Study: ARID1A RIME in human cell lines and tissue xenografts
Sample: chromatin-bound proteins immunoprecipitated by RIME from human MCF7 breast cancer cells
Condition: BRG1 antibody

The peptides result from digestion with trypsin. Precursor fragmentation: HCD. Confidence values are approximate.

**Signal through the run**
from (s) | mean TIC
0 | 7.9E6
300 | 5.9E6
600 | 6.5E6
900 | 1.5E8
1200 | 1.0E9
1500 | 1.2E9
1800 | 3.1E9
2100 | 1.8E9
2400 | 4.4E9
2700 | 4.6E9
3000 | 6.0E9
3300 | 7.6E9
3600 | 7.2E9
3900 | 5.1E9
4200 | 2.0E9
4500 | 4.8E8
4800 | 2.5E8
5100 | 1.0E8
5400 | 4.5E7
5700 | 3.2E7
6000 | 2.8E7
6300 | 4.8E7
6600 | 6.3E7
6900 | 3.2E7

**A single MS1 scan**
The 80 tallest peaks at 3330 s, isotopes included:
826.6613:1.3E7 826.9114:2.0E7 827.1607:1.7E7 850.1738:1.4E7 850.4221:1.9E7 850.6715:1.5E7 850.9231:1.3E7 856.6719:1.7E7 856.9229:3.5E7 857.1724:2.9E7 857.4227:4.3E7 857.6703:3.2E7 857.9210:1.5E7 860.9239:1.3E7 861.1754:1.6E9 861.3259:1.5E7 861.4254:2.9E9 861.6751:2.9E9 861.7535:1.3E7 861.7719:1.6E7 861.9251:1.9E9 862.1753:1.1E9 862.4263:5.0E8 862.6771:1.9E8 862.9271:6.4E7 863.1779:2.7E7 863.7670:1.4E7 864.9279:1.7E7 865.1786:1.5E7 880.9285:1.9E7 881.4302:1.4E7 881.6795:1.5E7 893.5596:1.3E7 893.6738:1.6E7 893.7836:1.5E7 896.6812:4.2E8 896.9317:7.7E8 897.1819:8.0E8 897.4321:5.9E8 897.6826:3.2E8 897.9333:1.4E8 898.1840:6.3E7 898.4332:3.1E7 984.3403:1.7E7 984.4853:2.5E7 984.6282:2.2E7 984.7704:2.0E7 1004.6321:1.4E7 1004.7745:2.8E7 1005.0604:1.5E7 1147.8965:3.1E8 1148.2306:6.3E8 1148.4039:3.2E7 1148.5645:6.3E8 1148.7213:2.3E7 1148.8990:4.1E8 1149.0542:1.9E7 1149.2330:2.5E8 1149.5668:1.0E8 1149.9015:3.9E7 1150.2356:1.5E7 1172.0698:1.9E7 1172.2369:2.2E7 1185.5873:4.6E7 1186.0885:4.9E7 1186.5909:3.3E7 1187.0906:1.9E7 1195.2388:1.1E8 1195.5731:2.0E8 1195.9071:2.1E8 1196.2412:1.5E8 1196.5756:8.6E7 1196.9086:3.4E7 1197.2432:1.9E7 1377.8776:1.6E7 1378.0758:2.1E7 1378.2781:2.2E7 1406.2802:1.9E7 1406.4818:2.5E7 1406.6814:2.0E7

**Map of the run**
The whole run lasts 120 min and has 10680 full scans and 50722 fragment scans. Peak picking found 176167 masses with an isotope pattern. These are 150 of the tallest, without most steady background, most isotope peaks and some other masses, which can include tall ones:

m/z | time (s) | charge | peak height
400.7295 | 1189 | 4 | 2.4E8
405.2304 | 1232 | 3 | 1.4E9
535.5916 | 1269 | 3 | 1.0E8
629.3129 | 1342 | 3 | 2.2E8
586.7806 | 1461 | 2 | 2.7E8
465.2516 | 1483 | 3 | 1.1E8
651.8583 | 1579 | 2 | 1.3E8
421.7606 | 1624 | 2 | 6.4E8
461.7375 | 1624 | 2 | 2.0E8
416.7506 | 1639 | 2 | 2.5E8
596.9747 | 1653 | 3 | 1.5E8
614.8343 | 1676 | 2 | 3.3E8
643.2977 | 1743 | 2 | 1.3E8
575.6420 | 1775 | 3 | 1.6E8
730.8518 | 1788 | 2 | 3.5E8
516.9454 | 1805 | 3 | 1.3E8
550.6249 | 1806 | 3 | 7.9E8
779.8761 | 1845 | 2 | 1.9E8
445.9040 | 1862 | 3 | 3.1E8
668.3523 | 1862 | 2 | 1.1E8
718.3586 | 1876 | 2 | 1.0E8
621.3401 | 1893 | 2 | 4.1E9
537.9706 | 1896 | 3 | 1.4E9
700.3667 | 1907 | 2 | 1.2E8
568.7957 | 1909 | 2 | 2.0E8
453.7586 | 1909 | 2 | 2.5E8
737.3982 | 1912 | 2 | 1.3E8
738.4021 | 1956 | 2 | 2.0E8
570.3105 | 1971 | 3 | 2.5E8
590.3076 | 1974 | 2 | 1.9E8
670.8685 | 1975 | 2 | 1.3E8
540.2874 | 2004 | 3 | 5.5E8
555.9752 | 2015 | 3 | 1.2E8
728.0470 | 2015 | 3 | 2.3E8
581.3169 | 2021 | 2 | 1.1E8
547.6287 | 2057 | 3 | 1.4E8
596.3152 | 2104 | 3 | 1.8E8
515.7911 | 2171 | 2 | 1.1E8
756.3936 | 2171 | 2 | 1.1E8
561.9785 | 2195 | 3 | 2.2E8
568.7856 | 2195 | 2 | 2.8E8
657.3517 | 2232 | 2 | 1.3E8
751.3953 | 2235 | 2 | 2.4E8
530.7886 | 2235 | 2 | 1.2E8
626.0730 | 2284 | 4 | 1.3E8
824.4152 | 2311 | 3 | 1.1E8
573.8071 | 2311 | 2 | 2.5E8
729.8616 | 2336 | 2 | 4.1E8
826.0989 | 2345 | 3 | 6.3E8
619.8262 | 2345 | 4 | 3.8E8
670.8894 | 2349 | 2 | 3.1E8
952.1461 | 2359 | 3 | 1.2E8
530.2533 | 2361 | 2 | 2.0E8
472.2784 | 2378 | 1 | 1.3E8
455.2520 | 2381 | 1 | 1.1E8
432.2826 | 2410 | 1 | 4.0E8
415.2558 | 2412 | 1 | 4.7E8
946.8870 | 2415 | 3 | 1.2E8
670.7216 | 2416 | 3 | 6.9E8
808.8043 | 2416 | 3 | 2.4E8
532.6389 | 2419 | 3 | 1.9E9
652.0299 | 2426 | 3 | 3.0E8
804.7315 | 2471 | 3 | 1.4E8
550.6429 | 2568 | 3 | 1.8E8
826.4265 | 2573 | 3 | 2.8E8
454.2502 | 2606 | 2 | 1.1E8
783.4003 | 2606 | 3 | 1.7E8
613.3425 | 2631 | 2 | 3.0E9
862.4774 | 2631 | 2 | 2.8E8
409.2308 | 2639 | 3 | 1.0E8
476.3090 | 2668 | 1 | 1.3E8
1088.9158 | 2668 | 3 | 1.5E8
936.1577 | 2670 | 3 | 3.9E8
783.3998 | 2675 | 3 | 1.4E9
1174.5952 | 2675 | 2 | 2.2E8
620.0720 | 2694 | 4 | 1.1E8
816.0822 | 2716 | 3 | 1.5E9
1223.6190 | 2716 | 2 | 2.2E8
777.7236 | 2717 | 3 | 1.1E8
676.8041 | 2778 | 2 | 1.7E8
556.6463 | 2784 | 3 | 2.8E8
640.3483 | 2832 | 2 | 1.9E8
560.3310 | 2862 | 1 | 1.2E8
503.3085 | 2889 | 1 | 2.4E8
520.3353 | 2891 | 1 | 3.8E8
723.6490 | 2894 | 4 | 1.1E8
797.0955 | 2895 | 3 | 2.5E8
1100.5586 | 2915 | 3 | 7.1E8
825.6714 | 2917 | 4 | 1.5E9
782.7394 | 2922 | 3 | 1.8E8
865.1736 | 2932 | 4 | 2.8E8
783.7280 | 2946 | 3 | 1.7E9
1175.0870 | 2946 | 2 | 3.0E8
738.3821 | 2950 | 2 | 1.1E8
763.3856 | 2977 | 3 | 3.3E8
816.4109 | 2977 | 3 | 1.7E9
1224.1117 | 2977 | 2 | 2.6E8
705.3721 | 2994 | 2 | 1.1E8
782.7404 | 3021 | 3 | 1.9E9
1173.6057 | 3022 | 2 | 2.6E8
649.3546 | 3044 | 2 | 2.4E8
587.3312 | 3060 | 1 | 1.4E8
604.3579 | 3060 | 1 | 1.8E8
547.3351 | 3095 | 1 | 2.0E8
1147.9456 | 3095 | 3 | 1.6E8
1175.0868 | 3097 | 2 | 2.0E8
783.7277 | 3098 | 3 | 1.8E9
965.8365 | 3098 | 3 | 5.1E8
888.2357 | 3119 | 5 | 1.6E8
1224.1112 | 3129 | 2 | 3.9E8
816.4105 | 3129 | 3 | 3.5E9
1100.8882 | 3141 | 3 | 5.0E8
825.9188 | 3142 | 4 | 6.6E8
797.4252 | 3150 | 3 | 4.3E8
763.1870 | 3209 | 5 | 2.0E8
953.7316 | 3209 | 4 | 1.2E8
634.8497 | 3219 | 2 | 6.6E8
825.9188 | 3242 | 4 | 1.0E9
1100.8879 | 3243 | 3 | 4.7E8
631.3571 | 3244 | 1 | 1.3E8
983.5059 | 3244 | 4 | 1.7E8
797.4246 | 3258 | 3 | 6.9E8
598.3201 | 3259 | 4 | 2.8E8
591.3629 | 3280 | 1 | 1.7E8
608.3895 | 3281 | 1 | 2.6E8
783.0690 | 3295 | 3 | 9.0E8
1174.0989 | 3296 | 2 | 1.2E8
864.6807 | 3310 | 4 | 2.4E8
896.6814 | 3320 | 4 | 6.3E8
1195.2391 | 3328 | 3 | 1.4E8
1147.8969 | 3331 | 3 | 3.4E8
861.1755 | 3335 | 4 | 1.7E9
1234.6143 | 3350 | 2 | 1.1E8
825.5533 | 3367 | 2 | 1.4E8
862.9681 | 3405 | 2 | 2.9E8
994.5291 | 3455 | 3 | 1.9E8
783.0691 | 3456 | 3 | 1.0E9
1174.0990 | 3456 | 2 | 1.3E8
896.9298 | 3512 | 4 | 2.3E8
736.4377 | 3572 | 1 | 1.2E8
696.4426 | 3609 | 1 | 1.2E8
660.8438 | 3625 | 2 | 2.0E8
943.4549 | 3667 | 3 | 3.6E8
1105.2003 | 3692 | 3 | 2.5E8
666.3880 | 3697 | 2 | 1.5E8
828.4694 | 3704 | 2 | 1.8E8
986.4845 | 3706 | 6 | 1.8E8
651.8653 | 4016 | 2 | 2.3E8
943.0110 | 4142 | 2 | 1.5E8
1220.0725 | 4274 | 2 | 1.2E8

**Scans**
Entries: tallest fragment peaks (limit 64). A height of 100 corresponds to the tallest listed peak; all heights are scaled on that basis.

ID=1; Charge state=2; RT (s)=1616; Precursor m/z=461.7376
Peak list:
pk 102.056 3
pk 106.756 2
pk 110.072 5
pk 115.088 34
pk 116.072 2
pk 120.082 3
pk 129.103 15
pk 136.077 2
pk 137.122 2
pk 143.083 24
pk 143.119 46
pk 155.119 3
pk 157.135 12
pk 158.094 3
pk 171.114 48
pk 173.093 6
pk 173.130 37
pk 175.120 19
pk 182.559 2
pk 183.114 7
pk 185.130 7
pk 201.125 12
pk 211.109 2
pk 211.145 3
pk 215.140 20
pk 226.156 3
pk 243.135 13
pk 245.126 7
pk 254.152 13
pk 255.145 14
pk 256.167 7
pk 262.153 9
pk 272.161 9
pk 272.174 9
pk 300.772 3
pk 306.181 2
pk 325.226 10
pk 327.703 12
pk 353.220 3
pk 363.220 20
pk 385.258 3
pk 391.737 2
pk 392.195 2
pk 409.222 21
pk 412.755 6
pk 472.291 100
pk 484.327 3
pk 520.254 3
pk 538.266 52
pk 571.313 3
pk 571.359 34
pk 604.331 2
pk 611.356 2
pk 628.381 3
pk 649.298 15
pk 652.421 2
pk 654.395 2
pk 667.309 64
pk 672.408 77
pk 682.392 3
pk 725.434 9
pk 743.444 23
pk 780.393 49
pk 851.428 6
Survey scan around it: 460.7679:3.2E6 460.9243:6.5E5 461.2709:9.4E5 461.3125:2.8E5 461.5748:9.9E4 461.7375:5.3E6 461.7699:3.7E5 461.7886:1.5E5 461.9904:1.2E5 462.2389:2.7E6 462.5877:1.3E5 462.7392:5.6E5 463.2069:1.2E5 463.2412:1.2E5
Labelled peaks:
y1: 175.12
y2: 262.15
y3: 409.22
y4: 538.27
y5: 667.31
y6: 780.39
y7: 851.43
b2: 143.08
b3: 256.17
y1-NH3: 158.09
y2-NH3: 245.13
y3-NH3: 392.20
y4-H2O: 520.25
y5-H2O: 649.30
a2: 115.09
E immonium: 102.06
F immonium: 120.08
Peptide call: AALEEFSR (confidence 99%)
From: SWI/SNF complex subunit SMARCC1 (SMARCC1, Q92922)

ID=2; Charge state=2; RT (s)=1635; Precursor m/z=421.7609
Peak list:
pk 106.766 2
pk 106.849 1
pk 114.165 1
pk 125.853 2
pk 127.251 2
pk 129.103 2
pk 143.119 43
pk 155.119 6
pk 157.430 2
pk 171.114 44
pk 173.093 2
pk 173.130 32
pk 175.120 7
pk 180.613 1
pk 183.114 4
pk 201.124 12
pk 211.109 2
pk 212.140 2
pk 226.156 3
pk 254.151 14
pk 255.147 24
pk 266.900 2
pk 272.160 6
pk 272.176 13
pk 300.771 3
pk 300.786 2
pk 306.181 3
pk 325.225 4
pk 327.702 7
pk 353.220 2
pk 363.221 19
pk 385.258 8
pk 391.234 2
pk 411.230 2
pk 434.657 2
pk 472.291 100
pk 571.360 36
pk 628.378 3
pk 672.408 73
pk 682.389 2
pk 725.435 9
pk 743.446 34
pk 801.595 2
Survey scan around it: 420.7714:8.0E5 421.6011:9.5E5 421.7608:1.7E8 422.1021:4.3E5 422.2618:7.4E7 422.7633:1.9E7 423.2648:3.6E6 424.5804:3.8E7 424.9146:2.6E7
Labelled peaks:
y1: 175.12
y2: 272.18
y3: 385.26
y4: 472.29
y5: 571.36
y6: 672.41
y7: 743.45
b2: 171.11
b3: 272.16
y2-NH3: 255.15
y6-H2O^2: 327.70
y7-H2O: 725.44
y7-H2O^2: 363.22
b3-H2O: 254.15
b4-H2O: 353.22
a2: 143.12
int. AT: 173.09
int. TV-CO: 173.13
int. TV-H2O: 183.11
int. TV: 201.12
Peptide call: VATVSLPR (confidence 99%)
From: Trypsin (P00761, Sus scrofa), a common contaminant

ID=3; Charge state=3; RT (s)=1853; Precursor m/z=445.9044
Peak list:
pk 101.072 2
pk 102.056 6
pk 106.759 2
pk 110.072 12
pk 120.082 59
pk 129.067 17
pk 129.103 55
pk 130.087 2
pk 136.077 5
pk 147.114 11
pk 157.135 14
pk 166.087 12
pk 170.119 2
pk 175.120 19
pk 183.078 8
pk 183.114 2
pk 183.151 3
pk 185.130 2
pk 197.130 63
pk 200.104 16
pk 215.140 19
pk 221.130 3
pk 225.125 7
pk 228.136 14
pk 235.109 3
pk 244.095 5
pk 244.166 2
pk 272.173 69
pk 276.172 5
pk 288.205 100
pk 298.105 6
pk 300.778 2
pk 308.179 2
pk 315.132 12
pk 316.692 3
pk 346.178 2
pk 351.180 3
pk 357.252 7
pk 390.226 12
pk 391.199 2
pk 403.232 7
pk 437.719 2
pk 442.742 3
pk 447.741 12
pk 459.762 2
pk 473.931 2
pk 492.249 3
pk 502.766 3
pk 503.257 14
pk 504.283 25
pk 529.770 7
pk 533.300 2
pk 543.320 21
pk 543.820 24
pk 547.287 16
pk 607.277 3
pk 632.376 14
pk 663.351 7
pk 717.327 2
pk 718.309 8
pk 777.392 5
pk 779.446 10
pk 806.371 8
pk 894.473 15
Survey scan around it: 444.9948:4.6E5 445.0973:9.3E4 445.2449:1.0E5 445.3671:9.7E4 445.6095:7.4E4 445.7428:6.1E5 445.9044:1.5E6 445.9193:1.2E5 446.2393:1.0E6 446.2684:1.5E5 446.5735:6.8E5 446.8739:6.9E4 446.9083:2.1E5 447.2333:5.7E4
Labelled peaks:
y1: 175.12
y2: 288.21
y3: 403.23
y4: 504.28
y5: 632.38
y5^2: 316.69
y6: 779.45
y6^2: 390.23
y7: 894.47
y7^2: 447.74
y9^2: 547.29
y5-NH3^2: 308.18
y8-H2O^2: 502.77
y8-NH3^2: 503.26
b2-H2O: 225.13
a1: 102.06
a2: 215.14
int. IA-CO: 157.14
int. IA: 185.13
int. AQ: 200.10
int. QD: 244.10
int. FK: 276.17
int. AQD: 315.13
int. DFK: 391.20
int. DFKT: 492.25
Q immonium: 101.07
F immonium: 120.08
Peptide call: EIAQDFKTDLR (confidence 99%)
From: Histone H3.3 (H3-3A, P84243) (or a close relative)

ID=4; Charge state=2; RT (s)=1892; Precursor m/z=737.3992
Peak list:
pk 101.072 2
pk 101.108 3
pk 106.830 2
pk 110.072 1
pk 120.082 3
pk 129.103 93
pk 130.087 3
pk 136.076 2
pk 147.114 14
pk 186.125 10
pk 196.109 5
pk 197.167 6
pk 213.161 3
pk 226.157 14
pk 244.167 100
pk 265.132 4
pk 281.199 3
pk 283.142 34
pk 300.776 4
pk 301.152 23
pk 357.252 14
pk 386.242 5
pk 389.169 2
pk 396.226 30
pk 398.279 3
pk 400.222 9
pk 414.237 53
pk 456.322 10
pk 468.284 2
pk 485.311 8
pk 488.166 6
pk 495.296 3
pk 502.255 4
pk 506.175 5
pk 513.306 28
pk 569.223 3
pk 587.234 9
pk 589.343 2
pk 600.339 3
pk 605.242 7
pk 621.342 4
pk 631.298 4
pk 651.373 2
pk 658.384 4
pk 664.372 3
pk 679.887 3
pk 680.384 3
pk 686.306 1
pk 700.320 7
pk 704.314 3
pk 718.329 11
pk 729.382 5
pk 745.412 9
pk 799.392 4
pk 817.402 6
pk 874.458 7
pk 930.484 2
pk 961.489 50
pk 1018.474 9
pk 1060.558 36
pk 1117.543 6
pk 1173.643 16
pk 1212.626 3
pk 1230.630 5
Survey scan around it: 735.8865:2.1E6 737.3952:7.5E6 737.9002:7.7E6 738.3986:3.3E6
Labelled peaks:
y1: 147.11
y2: 244.17
y3: 357.25
y4: 456.32
y6: 658.38
y7: 745.41
y8: 874.46
y9: 961.49
y10: 1060.56
y11: 1173.64
y12^2: 651.37
y13^2: 679.89
b3: 301.15
b4: 414.24
b5: 513.31
b6: 600.34
b7: 729.38
b10: 1018.47
b11: 1117.54
b12: 1230.63
y1-H2O: 129.10
y1-NH3: 130.09
y2-H2O: 226.16
b3-H2O: 283.14
b4-H2O: 396.23
b5-H2O: 495.30
b8-NH3: 799.39
b12-H2O: 1212.63
a4: 386.24
a5: 485.31
int. GK: 186.13
int. LV: 213.16
int. SSDV: 389.17
int. GKLV: 398.28
K immonium: 101.11
y13^2+i: 680.38
Peptide call: DGKLVSESSDVLPK (confidence 99%)
From: Keratin, type II cytoskeletal 8 (KRT8, P05787) (or a close relative)

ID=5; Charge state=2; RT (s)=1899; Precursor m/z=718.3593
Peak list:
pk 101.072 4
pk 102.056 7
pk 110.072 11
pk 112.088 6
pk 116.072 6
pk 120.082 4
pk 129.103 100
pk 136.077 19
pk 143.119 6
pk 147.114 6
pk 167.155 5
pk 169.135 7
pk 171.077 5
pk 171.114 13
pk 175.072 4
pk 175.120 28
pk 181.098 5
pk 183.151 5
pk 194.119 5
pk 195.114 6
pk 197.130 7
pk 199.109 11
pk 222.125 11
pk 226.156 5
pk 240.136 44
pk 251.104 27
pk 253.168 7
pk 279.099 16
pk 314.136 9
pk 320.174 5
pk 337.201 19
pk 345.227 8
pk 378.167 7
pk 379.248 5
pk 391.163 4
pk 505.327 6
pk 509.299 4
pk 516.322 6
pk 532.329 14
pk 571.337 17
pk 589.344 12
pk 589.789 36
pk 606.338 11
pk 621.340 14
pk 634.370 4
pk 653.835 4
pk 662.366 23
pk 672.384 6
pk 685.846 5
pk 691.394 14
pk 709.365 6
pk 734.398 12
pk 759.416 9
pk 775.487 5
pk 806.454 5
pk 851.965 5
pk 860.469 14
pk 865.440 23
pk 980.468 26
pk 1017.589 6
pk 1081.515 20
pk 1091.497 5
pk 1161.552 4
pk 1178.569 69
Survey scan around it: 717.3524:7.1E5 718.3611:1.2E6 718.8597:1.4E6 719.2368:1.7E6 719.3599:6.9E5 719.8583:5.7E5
Labelled peaks:
y1: 175.12
y3: 345.23
y5: 606.34
y6: 734.40
y7: 865.44
y8: 980.47
y9: 1081.52
y10: 1178.57
y10^2: 589.79
y11^2: 653.84
b9: 1091.50
y10-NH3: 1161.55
b2-H2O: 240.14
a1: 102.06
int. PTD: 314.14
Q immonium: 101.07
R-NH3 immonium: 112.09
F immonium: 120.08
Peptide call: EKPTDMQNFGLR (confidence 99%)
From: SWI/SNF complex subunit SMARCC2 (SMARCC2, Q8TAQ2)

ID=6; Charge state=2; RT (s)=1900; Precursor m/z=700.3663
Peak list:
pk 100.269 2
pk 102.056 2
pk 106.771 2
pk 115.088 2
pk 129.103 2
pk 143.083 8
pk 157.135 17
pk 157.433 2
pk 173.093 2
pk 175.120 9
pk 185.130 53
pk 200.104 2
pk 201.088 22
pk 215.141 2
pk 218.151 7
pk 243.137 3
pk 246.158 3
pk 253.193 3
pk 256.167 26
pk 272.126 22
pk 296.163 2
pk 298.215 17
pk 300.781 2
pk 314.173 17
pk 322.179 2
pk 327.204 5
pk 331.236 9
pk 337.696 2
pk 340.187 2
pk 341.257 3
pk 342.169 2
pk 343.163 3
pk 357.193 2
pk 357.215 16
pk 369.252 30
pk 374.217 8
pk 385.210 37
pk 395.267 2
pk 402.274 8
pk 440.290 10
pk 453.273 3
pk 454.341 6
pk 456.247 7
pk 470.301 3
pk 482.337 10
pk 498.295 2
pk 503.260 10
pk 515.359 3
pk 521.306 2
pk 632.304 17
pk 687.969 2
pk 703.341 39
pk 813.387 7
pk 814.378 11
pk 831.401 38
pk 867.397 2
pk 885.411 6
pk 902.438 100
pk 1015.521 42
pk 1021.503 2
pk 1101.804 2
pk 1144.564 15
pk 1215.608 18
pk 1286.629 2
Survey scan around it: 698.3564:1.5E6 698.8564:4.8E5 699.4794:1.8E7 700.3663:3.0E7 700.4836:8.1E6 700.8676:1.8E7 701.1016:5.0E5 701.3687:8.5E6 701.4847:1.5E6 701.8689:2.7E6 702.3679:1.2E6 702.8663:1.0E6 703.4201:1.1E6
Labelled peaks:
y1: 175.12
y2: 246.16
y3: 374.22
y4: 503.26
y5: 632.30
y6: 703.34
y7: 831.40
y8: 902.44
y9: 1015.52
y10: 1144.56
y11: 1215.61
b2: 185.13
b3: 256.17
b4: 385.21
b5: 498.30
y3-NH3: 357.19
y7-H2O: 813.39
y7-NH3: 814.38
y8-NH3: 885.41
a2: 157.14
a4: 357.22
a5: 470.30
int. AA-CO: 115.09
int. AA: 143.08
int. AE-CO: 173.09
int. AQ: 200.10
int. AE: 201.09
int. EI-CO: 215.14
int. EI: 243.14
int. AAE: 272.13
int. AEI-H2O: 296.16
int. AEI: 314.17
E immonium: 102.06
Peptide call: IAAEIAQAEEQAR (confidence 99%)
From: SWI/SNF-related matrix-associated actin-dependent regulator of chromatin subfamily E member 1 (SMARCE1, Q969G3)

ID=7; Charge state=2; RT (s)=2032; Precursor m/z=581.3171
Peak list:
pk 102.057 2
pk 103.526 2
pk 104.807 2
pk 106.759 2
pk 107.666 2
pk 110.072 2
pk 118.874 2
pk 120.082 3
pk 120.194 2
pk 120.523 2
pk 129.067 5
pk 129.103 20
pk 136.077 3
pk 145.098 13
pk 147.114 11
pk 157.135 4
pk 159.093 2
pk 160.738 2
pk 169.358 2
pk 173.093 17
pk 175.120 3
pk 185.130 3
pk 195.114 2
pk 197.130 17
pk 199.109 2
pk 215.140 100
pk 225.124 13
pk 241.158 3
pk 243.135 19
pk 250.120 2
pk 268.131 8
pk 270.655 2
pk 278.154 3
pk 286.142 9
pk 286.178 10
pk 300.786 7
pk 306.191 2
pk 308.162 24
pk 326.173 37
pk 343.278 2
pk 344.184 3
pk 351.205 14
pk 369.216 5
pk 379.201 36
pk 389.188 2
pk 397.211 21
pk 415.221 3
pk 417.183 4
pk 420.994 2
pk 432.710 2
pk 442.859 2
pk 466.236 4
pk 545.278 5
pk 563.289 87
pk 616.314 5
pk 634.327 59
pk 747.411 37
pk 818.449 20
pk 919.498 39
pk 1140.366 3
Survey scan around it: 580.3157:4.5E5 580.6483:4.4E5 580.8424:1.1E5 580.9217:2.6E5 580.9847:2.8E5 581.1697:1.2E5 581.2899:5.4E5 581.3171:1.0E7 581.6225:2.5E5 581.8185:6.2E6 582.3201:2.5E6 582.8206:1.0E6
Labelled peaks:
y1: 147.11
y2: 278.15
y3: 379.20
y4: 466.24
y5: 563.29
y6: 634.33
y7: 747.41
y8: 818.45
y9: 919.50
b2: 243.14
b3: 344.18
b4: 415.22
y1-H2O: 129.10
y5-H2O: 545.28
y6-H2O: 616.31
b2-H2O: 225.12
b3-H2O: 326.17
b4-H2O: 397.21
a1: 102.06
a2: 215.14
int. TA-CO: 145.10
int. AL-CO: 157.14
int. TA: 173.09
int. AL: 185.13
int. PST-H2O: 268.13
int. PST: 286.14
int. ITA: 286.18
int. LAPS: 369.22
int. PSTM: 417.18
Peptide call: EITALAPSTMK (confidence 99%)
From: Actin, cytoplasmic 2 (ACTG1, P63261) (or a close relative)

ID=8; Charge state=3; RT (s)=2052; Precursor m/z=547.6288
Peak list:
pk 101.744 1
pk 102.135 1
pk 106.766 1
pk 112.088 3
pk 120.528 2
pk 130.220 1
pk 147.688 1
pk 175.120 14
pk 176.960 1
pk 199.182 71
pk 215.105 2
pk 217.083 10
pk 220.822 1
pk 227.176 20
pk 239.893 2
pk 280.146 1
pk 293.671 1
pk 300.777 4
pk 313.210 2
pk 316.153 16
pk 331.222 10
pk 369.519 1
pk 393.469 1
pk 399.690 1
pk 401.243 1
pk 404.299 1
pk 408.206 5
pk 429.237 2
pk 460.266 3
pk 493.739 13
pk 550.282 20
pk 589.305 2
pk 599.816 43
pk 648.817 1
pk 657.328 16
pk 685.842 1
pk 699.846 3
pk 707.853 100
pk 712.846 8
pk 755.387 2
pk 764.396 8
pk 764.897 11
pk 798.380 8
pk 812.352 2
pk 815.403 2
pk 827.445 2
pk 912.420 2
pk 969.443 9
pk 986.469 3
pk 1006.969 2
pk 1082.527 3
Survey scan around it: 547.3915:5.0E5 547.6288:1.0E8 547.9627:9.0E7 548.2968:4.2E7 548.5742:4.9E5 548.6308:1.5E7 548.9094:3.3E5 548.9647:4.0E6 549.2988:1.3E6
Labelled peaks:
y1: 175.12
y2: 331.22
y3: 460.27
y4: 589.31
y6: 815.40
y6^2: 408.21
y8: 986.47
y8^2: 493.74
y9^2: 550.28
y10^2: 599.82
y11^2: 657.33
y12^2: 707.85
y13^2: 764.40
b2: 227.18
y2-H2O: 313.21
y6-NH3: 798.38
y6-NH3^2: 399.69
y7-NH3: 912.42
y8-NH3: 969.44
y9-NH3: 1082.53
y11-NH3^2: 648.82
y13-H2O^2: 755.39
a2: 199.18
int. DV: 215.11
int. TD: 217.08
int. TDV: 316.15
int. ITDV: 429.24
R-NH3 immonium: 112.09
y13^2+i: 764.90
Peptide call: IITDVIGNPEEERR (confidence 99%)
From: SWI/SNF-related matrix-associated actin-dependent regulator of chromatin subfamily D member 2 (SMARCD2, Q92925)

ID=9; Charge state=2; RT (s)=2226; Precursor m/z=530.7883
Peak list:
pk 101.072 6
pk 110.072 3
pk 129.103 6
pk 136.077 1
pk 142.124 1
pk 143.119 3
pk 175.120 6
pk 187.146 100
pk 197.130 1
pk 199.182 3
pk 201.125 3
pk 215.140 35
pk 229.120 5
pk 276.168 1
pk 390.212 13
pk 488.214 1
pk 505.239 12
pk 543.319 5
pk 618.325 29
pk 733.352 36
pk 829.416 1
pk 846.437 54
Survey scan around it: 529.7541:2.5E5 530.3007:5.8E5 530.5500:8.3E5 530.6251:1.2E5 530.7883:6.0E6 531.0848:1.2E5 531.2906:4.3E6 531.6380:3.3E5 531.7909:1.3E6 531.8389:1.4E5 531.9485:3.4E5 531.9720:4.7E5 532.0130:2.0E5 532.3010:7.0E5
Labelled peaks:
y1: 175.12
y2: 276.17
y3: 390.21
y4: 505.24
y5: 618.33
y6: 733.35
y7: 846.44
b2: 215.14
y4-NH3: 488.21
y7-NH3: 829.42
b2-H2O: 197.13
a2: 187.15
int. LD-CO: 201.13
int. LD: 229.12
Peptide call: TLLDIDNTR (confidence 99%)
From: Keratin, type I cytoskeletal 9 (KRT9, P35527) (or a close relative), a common contaminant

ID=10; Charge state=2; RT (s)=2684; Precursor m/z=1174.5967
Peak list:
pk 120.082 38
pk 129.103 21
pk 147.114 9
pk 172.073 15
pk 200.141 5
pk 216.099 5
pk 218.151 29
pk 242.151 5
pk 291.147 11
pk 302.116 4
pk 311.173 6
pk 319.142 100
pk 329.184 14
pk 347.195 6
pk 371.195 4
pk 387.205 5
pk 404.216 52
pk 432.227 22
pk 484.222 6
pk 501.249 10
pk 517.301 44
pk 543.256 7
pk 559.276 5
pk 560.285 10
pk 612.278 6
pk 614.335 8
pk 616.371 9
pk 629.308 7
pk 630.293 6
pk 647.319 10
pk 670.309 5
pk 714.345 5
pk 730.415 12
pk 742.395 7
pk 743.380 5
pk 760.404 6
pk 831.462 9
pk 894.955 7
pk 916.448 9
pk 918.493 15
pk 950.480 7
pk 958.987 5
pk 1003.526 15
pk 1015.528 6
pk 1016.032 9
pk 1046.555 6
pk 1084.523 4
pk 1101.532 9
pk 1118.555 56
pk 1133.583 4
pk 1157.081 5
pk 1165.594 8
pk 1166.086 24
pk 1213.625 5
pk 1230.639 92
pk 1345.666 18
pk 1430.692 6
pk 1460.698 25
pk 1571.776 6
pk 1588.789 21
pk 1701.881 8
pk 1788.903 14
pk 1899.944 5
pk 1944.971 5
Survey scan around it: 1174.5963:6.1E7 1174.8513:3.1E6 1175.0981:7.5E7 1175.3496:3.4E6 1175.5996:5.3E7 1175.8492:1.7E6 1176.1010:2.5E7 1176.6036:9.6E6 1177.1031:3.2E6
Labelled peaks:
y1: 147.11
y2: 218.15
y3: 347.20
y4: 404.22
y5: 517.30
y6: 616.37
y7: 730.42
y8: 831.46
y9: 918.49
y10: 1046.56
y11: 1133.58
y12: 1230.64
y13: 1345.67
y14: 1460.70
y15: 1588.79
y16: 1701.88
y17: 1788.90
y17^2: 894.96
y18^2: 958.99
y19^2: 1015.53
b2: 172.07
b3: 319.14
b4: 432.23
b5: 560.29
b6: 647.32
b7: 760.40
b9: 1003.53
b10: 1118.56
b13: 1430.69
b17^2: 916.45
b18: 1944.97
y1-H2O: 129.10
y2-H2O: 200.14
y3-H2O: 329.18
y15-NH3: 1571.78
y18-NH3: 1899.94
y18-NH3^2: 950.48
b3-NH3: 302.12
b5-NH3: 543.26
b6-H2O: 629.31
b6-NH3: 630.29
b7-H2O: 742.40
b7-NH3: 743.38
a3: 291.15
precursor-H2O^2: 1165.59
precursor-NH3^2: 1166.09
int. QS: 216.10
int. IQ: 242.15
int. LGEA: 371.20
F immonium: 120.08
y19^2+i: 1016.03
Peptide call: NGFIQSLKDDPSQSTNVLGEAK (confidence 99%)
From: Immunoglobulin G-binding protein A (spa, P38507, Staphylococcus aureus), a common contaminant

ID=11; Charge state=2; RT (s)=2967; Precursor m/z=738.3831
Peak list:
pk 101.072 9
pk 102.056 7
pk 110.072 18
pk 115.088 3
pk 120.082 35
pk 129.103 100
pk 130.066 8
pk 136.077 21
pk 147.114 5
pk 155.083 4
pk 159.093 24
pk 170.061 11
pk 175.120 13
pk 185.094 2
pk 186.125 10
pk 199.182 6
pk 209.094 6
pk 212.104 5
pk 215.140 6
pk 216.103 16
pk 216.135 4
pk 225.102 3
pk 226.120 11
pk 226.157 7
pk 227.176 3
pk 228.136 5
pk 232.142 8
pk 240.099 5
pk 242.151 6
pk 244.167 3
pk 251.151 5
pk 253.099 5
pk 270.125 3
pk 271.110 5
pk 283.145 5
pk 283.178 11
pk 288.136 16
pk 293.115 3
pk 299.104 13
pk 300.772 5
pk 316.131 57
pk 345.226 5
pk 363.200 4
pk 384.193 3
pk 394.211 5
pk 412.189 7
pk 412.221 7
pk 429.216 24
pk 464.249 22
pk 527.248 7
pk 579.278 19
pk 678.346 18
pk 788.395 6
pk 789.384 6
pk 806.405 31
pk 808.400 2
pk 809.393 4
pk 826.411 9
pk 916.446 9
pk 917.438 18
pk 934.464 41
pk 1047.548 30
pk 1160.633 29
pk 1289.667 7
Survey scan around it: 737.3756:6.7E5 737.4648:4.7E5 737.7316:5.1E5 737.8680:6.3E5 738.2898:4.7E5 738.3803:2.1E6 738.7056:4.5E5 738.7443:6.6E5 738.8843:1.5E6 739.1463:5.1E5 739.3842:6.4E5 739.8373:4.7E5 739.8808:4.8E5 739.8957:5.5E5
Labelled peaks:
y1: 175.12
y3: 363.20
y4: 464.25
y5: 579.28
y6: 678.35
y7: 806.41
y8: 934.46
y9: 1047.55
y10: 1160.63
y11: 1289.67
b2: 316.13
b3: 429.22
y7-H2O: 788.40
y7-NH3: 789.38
y8-H2O: 916.45
y8-NH3: 917.44
a2: 288.14
int. LL-CO: 199.18
int. LL: 227.18
int. QV: 228.14
int. LQ: 242.15
Q immonium: 101.07
E immonium: 102.06
W immonium: 159.09
Peptide call: WELLQQVDTSTR (confidence 99%)
From: Keratin, type II cytoskeletal 1 (KRT1, P04264) (or a close relative), a common contaminant

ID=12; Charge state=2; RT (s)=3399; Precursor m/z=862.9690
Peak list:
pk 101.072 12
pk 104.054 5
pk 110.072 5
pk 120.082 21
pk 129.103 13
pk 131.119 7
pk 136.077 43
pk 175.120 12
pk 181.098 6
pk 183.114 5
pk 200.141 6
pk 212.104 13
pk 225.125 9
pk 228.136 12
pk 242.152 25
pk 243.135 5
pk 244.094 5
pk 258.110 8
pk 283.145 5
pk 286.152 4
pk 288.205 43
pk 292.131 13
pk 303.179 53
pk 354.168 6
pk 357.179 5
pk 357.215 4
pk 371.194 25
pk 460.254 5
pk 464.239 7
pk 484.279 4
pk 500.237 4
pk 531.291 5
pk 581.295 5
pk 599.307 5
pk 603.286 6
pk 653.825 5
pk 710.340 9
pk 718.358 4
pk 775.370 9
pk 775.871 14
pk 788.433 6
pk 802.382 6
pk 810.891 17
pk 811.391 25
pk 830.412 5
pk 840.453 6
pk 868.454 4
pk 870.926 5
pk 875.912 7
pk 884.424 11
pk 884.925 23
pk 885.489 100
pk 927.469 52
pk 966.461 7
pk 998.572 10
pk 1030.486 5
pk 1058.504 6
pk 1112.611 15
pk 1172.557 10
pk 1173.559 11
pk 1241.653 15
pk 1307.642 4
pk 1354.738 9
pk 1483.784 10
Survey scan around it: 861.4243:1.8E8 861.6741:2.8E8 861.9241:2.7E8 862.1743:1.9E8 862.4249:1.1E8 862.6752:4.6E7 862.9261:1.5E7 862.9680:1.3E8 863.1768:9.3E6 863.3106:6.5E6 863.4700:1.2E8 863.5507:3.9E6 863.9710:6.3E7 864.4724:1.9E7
Labelled peaks:
y1: 175.12
y2: 288.21
y4: 460.25
y5: 531.29
y8: 788.43
y9: 885.49
y10: 998.57
y11: 1112.61
y12: 1241.65
y13: 1354.74
y14: 1483.78
b2: 242.15
b3: 371.19
b4: 484.28
b7: 840.45
y9-NH3: 868.45
b2-NH3: 225.13
b3-NH3: 354.17
b6-NH3: 710.34
int. AGD: 244.09
int. LEN: 357.18
int. QELE: 500.24
Q immonium: 101.07
Peptide call: IQELENLPGSLAGDLR (confidence 99%)
From: SWI/SNF-related matrix-associated actin-dependent regulator of chromatin subfamily A member 4 (SMARCA4, P51532)

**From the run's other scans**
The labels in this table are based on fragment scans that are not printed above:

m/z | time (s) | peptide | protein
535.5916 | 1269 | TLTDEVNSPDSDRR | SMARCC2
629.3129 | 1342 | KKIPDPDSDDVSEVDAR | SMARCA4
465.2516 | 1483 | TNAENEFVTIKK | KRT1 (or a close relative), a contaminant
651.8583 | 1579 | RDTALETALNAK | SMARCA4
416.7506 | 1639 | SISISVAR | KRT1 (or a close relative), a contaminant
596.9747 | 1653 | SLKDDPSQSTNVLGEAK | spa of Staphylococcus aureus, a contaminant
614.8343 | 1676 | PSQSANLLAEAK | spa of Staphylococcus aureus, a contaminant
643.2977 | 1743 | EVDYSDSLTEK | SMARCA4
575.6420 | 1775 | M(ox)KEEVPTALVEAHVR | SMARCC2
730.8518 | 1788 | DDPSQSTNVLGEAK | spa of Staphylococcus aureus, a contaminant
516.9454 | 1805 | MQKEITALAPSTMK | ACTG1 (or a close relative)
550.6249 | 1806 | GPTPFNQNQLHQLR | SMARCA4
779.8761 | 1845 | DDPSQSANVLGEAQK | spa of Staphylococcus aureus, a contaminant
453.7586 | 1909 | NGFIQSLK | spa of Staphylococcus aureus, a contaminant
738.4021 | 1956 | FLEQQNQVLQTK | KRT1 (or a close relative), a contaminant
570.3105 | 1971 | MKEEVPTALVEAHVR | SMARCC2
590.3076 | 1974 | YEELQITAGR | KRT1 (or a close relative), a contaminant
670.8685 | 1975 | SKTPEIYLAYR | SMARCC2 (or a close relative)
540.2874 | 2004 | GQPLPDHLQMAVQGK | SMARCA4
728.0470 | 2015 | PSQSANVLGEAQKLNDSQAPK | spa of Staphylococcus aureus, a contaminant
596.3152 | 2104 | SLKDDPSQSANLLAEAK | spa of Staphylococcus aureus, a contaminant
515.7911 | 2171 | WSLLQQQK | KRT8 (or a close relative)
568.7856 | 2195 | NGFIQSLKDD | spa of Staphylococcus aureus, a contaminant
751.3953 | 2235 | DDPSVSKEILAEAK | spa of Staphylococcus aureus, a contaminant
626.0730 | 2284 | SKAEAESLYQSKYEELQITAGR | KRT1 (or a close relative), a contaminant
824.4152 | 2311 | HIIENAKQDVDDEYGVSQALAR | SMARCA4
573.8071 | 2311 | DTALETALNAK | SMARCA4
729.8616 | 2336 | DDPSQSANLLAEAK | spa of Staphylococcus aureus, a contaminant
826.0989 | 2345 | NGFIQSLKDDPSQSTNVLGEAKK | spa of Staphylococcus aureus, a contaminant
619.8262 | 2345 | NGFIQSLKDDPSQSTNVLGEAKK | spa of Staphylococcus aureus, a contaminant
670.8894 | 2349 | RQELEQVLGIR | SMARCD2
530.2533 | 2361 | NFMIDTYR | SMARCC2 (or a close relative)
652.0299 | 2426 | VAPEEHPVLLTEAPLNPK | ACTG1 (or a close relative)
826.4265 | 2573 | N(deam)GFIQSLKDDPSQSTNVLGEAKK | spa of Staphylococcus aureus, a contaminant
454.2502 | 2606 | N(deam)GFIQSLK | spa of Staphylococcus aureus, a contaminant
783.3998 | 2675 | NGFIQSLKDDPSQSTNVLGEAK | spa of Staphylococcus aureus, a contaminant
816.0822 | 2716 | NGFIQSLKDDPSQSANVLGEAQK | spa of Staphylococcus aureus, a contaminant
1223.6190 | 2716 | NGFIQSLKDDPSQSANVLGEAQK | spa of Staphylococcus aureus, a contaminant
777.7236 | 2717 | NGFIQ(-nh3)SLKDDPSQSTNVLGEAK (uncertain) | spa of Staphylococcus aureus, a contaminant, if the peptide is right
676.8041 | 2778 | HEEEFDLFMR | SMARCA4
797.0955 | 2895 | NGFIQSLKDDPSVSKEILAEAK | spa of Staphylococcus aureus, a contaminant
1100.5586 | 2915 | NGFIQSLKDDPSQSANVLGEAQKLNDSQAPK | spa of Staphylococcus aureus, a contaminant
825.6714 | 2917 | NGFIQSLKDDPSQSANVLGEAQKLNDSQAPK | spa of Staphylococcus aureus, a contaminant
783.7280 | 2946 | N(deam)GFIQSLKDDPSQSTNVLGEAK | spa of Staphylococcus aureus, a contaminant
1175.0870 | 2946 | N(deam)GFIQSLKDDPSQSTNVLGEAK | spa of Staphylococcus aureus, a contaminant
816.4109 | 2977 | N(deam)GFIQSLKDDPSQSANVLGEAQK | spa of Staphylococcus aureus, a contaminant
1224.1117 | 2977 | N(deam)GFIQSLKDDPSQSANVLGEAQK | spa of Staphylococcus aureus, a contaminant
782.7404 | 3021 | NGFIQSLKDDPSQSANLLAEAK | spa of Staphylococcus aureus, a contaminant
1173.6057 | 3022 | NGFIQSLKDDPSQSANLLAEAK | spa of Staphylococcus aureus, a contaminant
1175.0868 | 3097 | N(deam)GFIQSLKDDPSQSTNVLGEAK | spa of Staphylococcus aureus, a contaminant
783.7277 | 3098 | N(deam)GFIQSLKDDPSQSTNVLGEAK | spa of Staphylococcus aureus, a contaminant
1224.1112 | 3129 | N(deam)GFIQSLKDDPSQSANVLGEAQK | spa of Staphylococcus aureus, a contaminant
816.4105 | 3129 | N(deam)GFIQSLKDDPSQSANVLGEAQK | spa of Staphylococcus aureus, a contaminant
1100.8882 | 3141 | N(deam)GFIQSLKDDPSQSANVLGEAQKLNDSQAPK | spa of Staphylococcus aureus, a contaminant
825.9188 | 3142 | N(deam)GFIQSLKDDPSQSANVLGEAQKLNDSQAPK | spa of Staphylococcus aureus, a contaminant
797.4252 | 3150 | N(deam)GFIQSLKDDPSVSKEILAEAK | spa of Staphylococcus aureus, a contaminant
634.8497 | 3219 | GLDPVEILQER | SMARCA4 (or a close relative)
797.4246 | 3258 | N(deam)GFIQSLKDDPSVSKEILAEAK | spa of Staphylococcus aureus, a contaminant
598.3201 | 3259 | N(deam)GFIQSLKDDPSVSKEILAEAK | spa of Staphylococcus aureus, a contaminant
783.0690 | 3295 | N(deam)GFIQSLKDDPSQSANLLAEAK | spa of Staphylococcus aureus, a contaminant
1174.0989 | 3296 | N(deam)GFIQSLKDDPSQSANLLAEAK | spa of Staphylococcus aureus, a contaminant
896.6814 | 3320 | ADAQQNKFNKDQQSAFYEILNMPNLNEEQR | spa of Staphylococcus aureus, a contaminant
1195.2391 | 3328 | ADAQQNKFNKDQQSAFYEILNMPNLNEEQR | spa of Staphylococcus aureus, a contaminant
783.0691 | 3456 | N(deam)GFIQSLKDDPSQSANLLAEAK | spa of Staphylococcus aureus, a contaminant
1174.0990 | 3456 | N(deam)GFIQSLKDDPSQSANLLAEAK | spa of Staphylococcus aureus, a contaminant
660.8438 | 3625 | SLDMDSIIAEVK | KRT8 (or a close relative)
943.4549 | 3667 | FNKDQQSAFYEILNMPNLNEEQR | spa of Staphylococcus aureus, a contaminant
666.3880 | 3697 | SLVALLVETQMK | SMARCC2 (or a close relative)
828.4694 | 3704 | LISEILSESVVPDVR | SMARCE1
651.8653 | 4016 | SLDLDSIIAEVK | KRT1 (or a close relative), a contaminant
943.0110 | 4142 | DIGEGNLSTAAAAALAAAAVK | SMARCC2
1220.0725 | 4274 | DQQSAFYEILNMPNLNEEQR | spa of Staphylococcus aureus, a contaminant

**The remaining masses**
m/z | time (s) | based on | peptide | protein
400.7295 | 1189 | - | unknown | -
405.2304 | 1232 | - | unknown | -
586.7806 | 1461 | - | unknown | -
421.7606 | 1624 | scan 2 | VATVSLPR | Trypsin (P00761) of Sus scrofa, a contaminant
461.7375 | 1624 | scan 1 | AALEEFSR | SMARCC1
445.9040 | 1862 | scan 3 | EIAQDFKTDLR | H3-3A (or a close relative)
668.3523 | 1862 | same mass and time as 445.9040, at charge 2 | EIAQDFKTDLR | H3-3A (or a close relative)
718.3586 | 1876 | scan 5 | EKPTDMQNFGLR | SMARCC2
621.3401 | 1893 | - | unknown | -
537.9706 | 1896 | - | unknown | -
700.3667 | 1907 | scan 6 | IAAEIAQAEEQAR | SMARCE1
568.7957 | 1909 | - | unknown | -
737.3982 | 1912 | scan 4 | DGKLVSESSDVLPK | KRT8 (or a close relative)
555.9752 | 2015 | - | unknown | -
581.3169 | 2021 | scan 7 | EITALAPSTMK | ACTG1 (or a close relative)
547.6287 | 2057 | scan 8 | IITDVIGNPEEERR | SMARCD2
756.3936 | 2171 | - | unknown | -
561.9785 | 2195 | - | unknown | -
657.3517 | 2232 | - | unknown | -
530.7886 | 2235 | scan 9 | TLLDIDNTR | KRT9 (or a close relative), a contaminant
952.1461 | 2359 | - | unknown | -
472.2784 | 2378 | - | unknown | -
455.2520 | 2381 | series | likely a PEG-type polymer or detergent, one of a series with steps of C2H4O | -
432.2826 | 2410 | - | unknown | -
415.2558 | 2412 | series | likely a PEG-type polymer or detergent, one of a series with steps of C2H4O | -
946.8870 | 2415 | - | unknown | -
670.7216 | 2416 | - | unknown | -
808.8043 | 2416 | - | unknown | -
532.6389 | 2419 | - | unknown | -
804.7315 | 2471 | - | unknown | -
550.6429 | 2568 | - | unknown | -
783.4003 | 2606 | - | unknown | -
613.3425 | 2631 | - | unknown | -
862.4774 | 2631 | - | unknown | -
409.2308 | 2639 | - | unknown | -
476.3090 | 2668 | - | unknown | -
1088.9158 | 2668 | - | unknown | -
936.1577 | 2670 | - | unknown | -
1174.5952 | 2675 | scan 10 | NGFIQSLKDDPSQSTNVLGEAK | spa of Staphylococcus aureus, a contaminant
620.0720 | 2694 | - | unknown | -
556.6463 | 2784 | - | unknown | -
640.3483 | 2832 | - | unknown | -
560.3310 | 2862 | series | likely a PEG-type polymer or detergent, one of a series with steps of C2H4O | -
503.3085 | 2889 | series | likely a PEG-type polymer or detergent, one of a series with steps of C2H4O | -
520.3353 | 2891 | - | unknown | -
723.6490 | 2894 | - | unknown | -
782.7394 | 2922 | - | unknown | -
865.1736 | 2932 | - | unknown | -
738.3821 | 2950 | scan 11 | WELLQQVDTSTR | KRT1 (or a close relative), a contaminant
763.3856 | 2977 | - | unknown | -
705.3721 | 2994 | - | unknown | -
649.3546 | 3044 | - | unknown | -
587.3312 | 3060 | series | likely a PEG-type polymer or detergent, one of a series with steps of C2H4O | -
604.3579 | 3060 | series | likely a PEG-type polymer or detergent, one of a series with steps of C2H4O | -
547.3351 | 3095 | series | likely a PEG-type polymer or detergent, one of a series with steps of C2H4O | -
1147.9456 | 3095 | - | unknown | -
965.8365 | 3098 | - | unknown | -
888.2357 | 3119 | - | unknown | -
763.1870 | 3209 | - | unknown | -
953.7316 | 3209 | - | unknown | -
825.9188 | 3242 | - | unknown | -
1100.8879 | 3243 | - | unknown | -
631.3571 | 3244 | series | likely a PEG-type polymer or detergent, one of a series with steps of C2H4O | -
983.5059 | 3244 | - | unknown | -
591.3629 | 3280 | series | likely a PEG-type polymer or detergent, one of a series with steps of C2H4O | -
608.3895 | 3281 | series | likely a PEG-type polymer or detergent, one of a series with steps of C2H4O | -
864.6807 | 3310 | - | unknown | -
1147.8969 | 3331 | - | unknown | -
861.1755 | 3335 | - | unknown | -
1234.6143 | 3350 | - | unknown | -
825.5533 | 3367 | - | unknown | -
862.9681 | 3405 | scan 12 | IQELENLPGSLAGDLR | SMARCA4
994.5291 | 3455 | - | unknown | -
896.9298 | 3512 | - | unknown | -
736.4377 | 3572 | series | likely a PEG-type polymer or detergent, one of a series with steps of C2H4O | -
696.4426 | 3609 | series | likely a PEG-type polymer or detergent, one of a series with steps of C2H4O | -
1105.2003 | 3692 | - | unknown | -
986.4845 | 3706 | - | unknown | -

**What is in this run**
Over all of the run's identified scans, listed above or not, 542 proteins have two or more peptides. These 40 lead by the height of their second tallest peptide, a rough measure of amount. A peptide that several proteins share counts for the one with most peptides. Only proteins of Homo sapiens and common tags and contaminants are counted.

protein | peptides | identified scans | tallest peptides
Immunoglobulin G-binding protein A (spa, P38507, Staphylococcus aureus), a common contaminant | 83 | 265 | 3.5E9 1.9E9 1.8E9
SWI/SNF-related matrix-associated actin-dependent regulator of chromatin subfamily A member 4 (SMARCA4, P51532) | 73 | 150 | 7.9E8 6.6E8 5.5E8
Histone H3.3 (H3-3A, P84243) (or a close relative) | 6 | 11 | 3.1E8 2.8E8 2.7E7
Keratin, type II cytoskeletal 1 (KRT1, P04264), a common contaminant | 32 | 66 | 2.5E8 2.3E8 2.0E8
SWI/SNF complex subunit SMARCC2 (SMARCC2, Q8TAQ2) | 49 | 109 | 2.5E8 2.0E8 1.5E8
Keratin, type II cytoskeletal 8 (KRT8, P05787) | 29 | 55 | 2.3E8 2.0E8 1.3E8
SWI/SNF-related matrix-associated actin-dependent regulator of chromatin subfamily D member 2 (SMARCD2, Q92925) | 30 | 46 | 3.1E8 1.4E8 1.1E8
Actin, cytoplasmic 2 (ACTG1, P63261) (or a close relative) | 20 | 37 | 3.0E8 1.3E8 1.1E8
Keratin, type I cytoskeletal 9 (KRT9, P35527), a common contaminant | 25 | 44 | 1.5E8 1.2E8 1.1E8
SWI/SNF-related matrix-associated actin-dependent regulator of chromatin subfamily E member 1 (SMARCE1, Q969G3) | 22 | 36 | 1.8E8 1.2E8 1.1E8
Keratin, type I cytoskeletal 19 (KRT19, P08727) | 23 | 39 | 9.4E7 9.1E7 7.0E7
Histone H4 (H4C1, P62805) | 14 | 23 | 1.1E8 8.0E7 3.9E7
SWI/SNF complex subunit SMARCC1 (SMARCC1, Q92922) | 24 | 42 | 2.0E8 7.5E7 2.4E7
AT-rich interactive domain-containing protein 1A (ARID1A, O14497) | 65 | 108 | 9.8E7 6.7E7 6.6E7
Keratin, type I cytoskeletal 18 (KRT18, P05783) | 32 | 42 | 1.0E8 6.0E7 5.4E7
Keratin, type I cytoskeletal 10 (KRT10, P13645), a common contaminant | 21 | 27 | 1.2E8 6.0E7 1.8E7
Histone H2A type 1-D (H2AC7, P20671) (or a close relative) | 8 | 10 | 3.2E8 5.7E7 1.3E7
SWI/SNF-related matrix-associated actin-dependent regulator of chromatin subfamily D member 1 (SMARCD1, Q96GM5) | 27 | 37 | 5.7E7 4.4E7 3.2E7
Actin-like protein 6A (ACTL6A, O96019) | 14 | 27 | 4.2E7 4.1E7 2.4E7
Keratin, type II cytoskeletal 2 epidermal (KRT2, P35908), a common contaminant | 21 | 24 | 6.4E7 3.8E7 2.2E7
AT-rich interactive domain-containing protein 2 (ARID2, Q68CP9) | 38 | 48 | 5.0E7 3.6E7 2.7E7
Histone H1.2 (H1-2, P16403) | 9 | 12 | 6.6E7 3.5E7 1.9E7
Histone H2B type 1-D (H2BC5, P58876) (or a close relative) | 4 | 7 | 4.0E8 3.5E7 3.0E6
Zinc finger protein ubi-d4 (DPF2, Q92785) | 17 | 21 | 6.6E7 3.4E7 2.9E7
Heterogeneous nuclear ribonucleoproteins A2/B1 (HNRNPA2B1, P22626) | 14 | 17 | 4.1E7 3.2E7 2.0E7
Protein polybromo-1 (PBRM1, Q86U86) | 47 | 65 | 4.3E7 3.0E7 2.5E7
Albumin (ALB, P02769, Bos taurus), a common contaminant | 13 | 15 | 6.6E7 2.7E7 2.3E7
Heterogeneous nuclear ribonucleoprotein K (HNRNPK, P61978) | 18 | 24 | 3.4E7 2.6E7 2.3E7
Bromodomain-containing protein 7 (BRD7, Q9NPI1) | 16 | 31 | 5.3E7 2.2E7 2.2E7
Heat shock cognate 71 kDa protein (HSPA8, P11142) | 16 | 28 | 3.2E7 2.2E7 1.9E7
AT-rich interactive domain-containing protein 1B (ARID1B, Q8NFD5) | 46 | 65 | 2.1E7 2.1E7 1.7E7
SWI/SNF-related matrix-associated actin-dependent regulator of chromatin subfamily B member 1 (SMARCB1, Q12824) | 15 | 25 | 4.2E7 2.1E7 2.0E7
Heat shock protein beta-1 (HSPB1, P04792) | 6 | 7 | 2.3E7 1.9E7 1.7E7
Chromobox protein homolog 3 (CBX3, Q13185) | 7 | 9 | 2.5E7 1.8E7 1.3E7
PHD finger protein 10 (PHF10, Q8WUB8) | 12 | 13 | 3.4E7 1.7E7 8.0E6
Elongation factor 1-alpha 1 (EEF1A1, P68104) (or a close relative) | 8 | 10 | 2.6E7 1.6E7 6.0E6
Heterogeneous nuclear ribonucleoproteins C1/C2 (HNRNPC, P07910) | 8 | 10 | 4.4E7 1.6E7 1.0E7
Heterogeneous nuclear ribonucleoprotein U (HNRNPU, Q00839) | 18 | 21 | 1.5E7 1.5E7 1.4E7
B-cell CLL/lymphoma 7 protein family member A (BCL7A, Q4VC05) | 4 | 6 | 1.8E7 1.5E7 2.3E6
Heterogeneous nuclear ribonucleoprotein H (HNRNPH1, P31943) | 5 | 5 | 3.4E7 1.5E7 9.5E6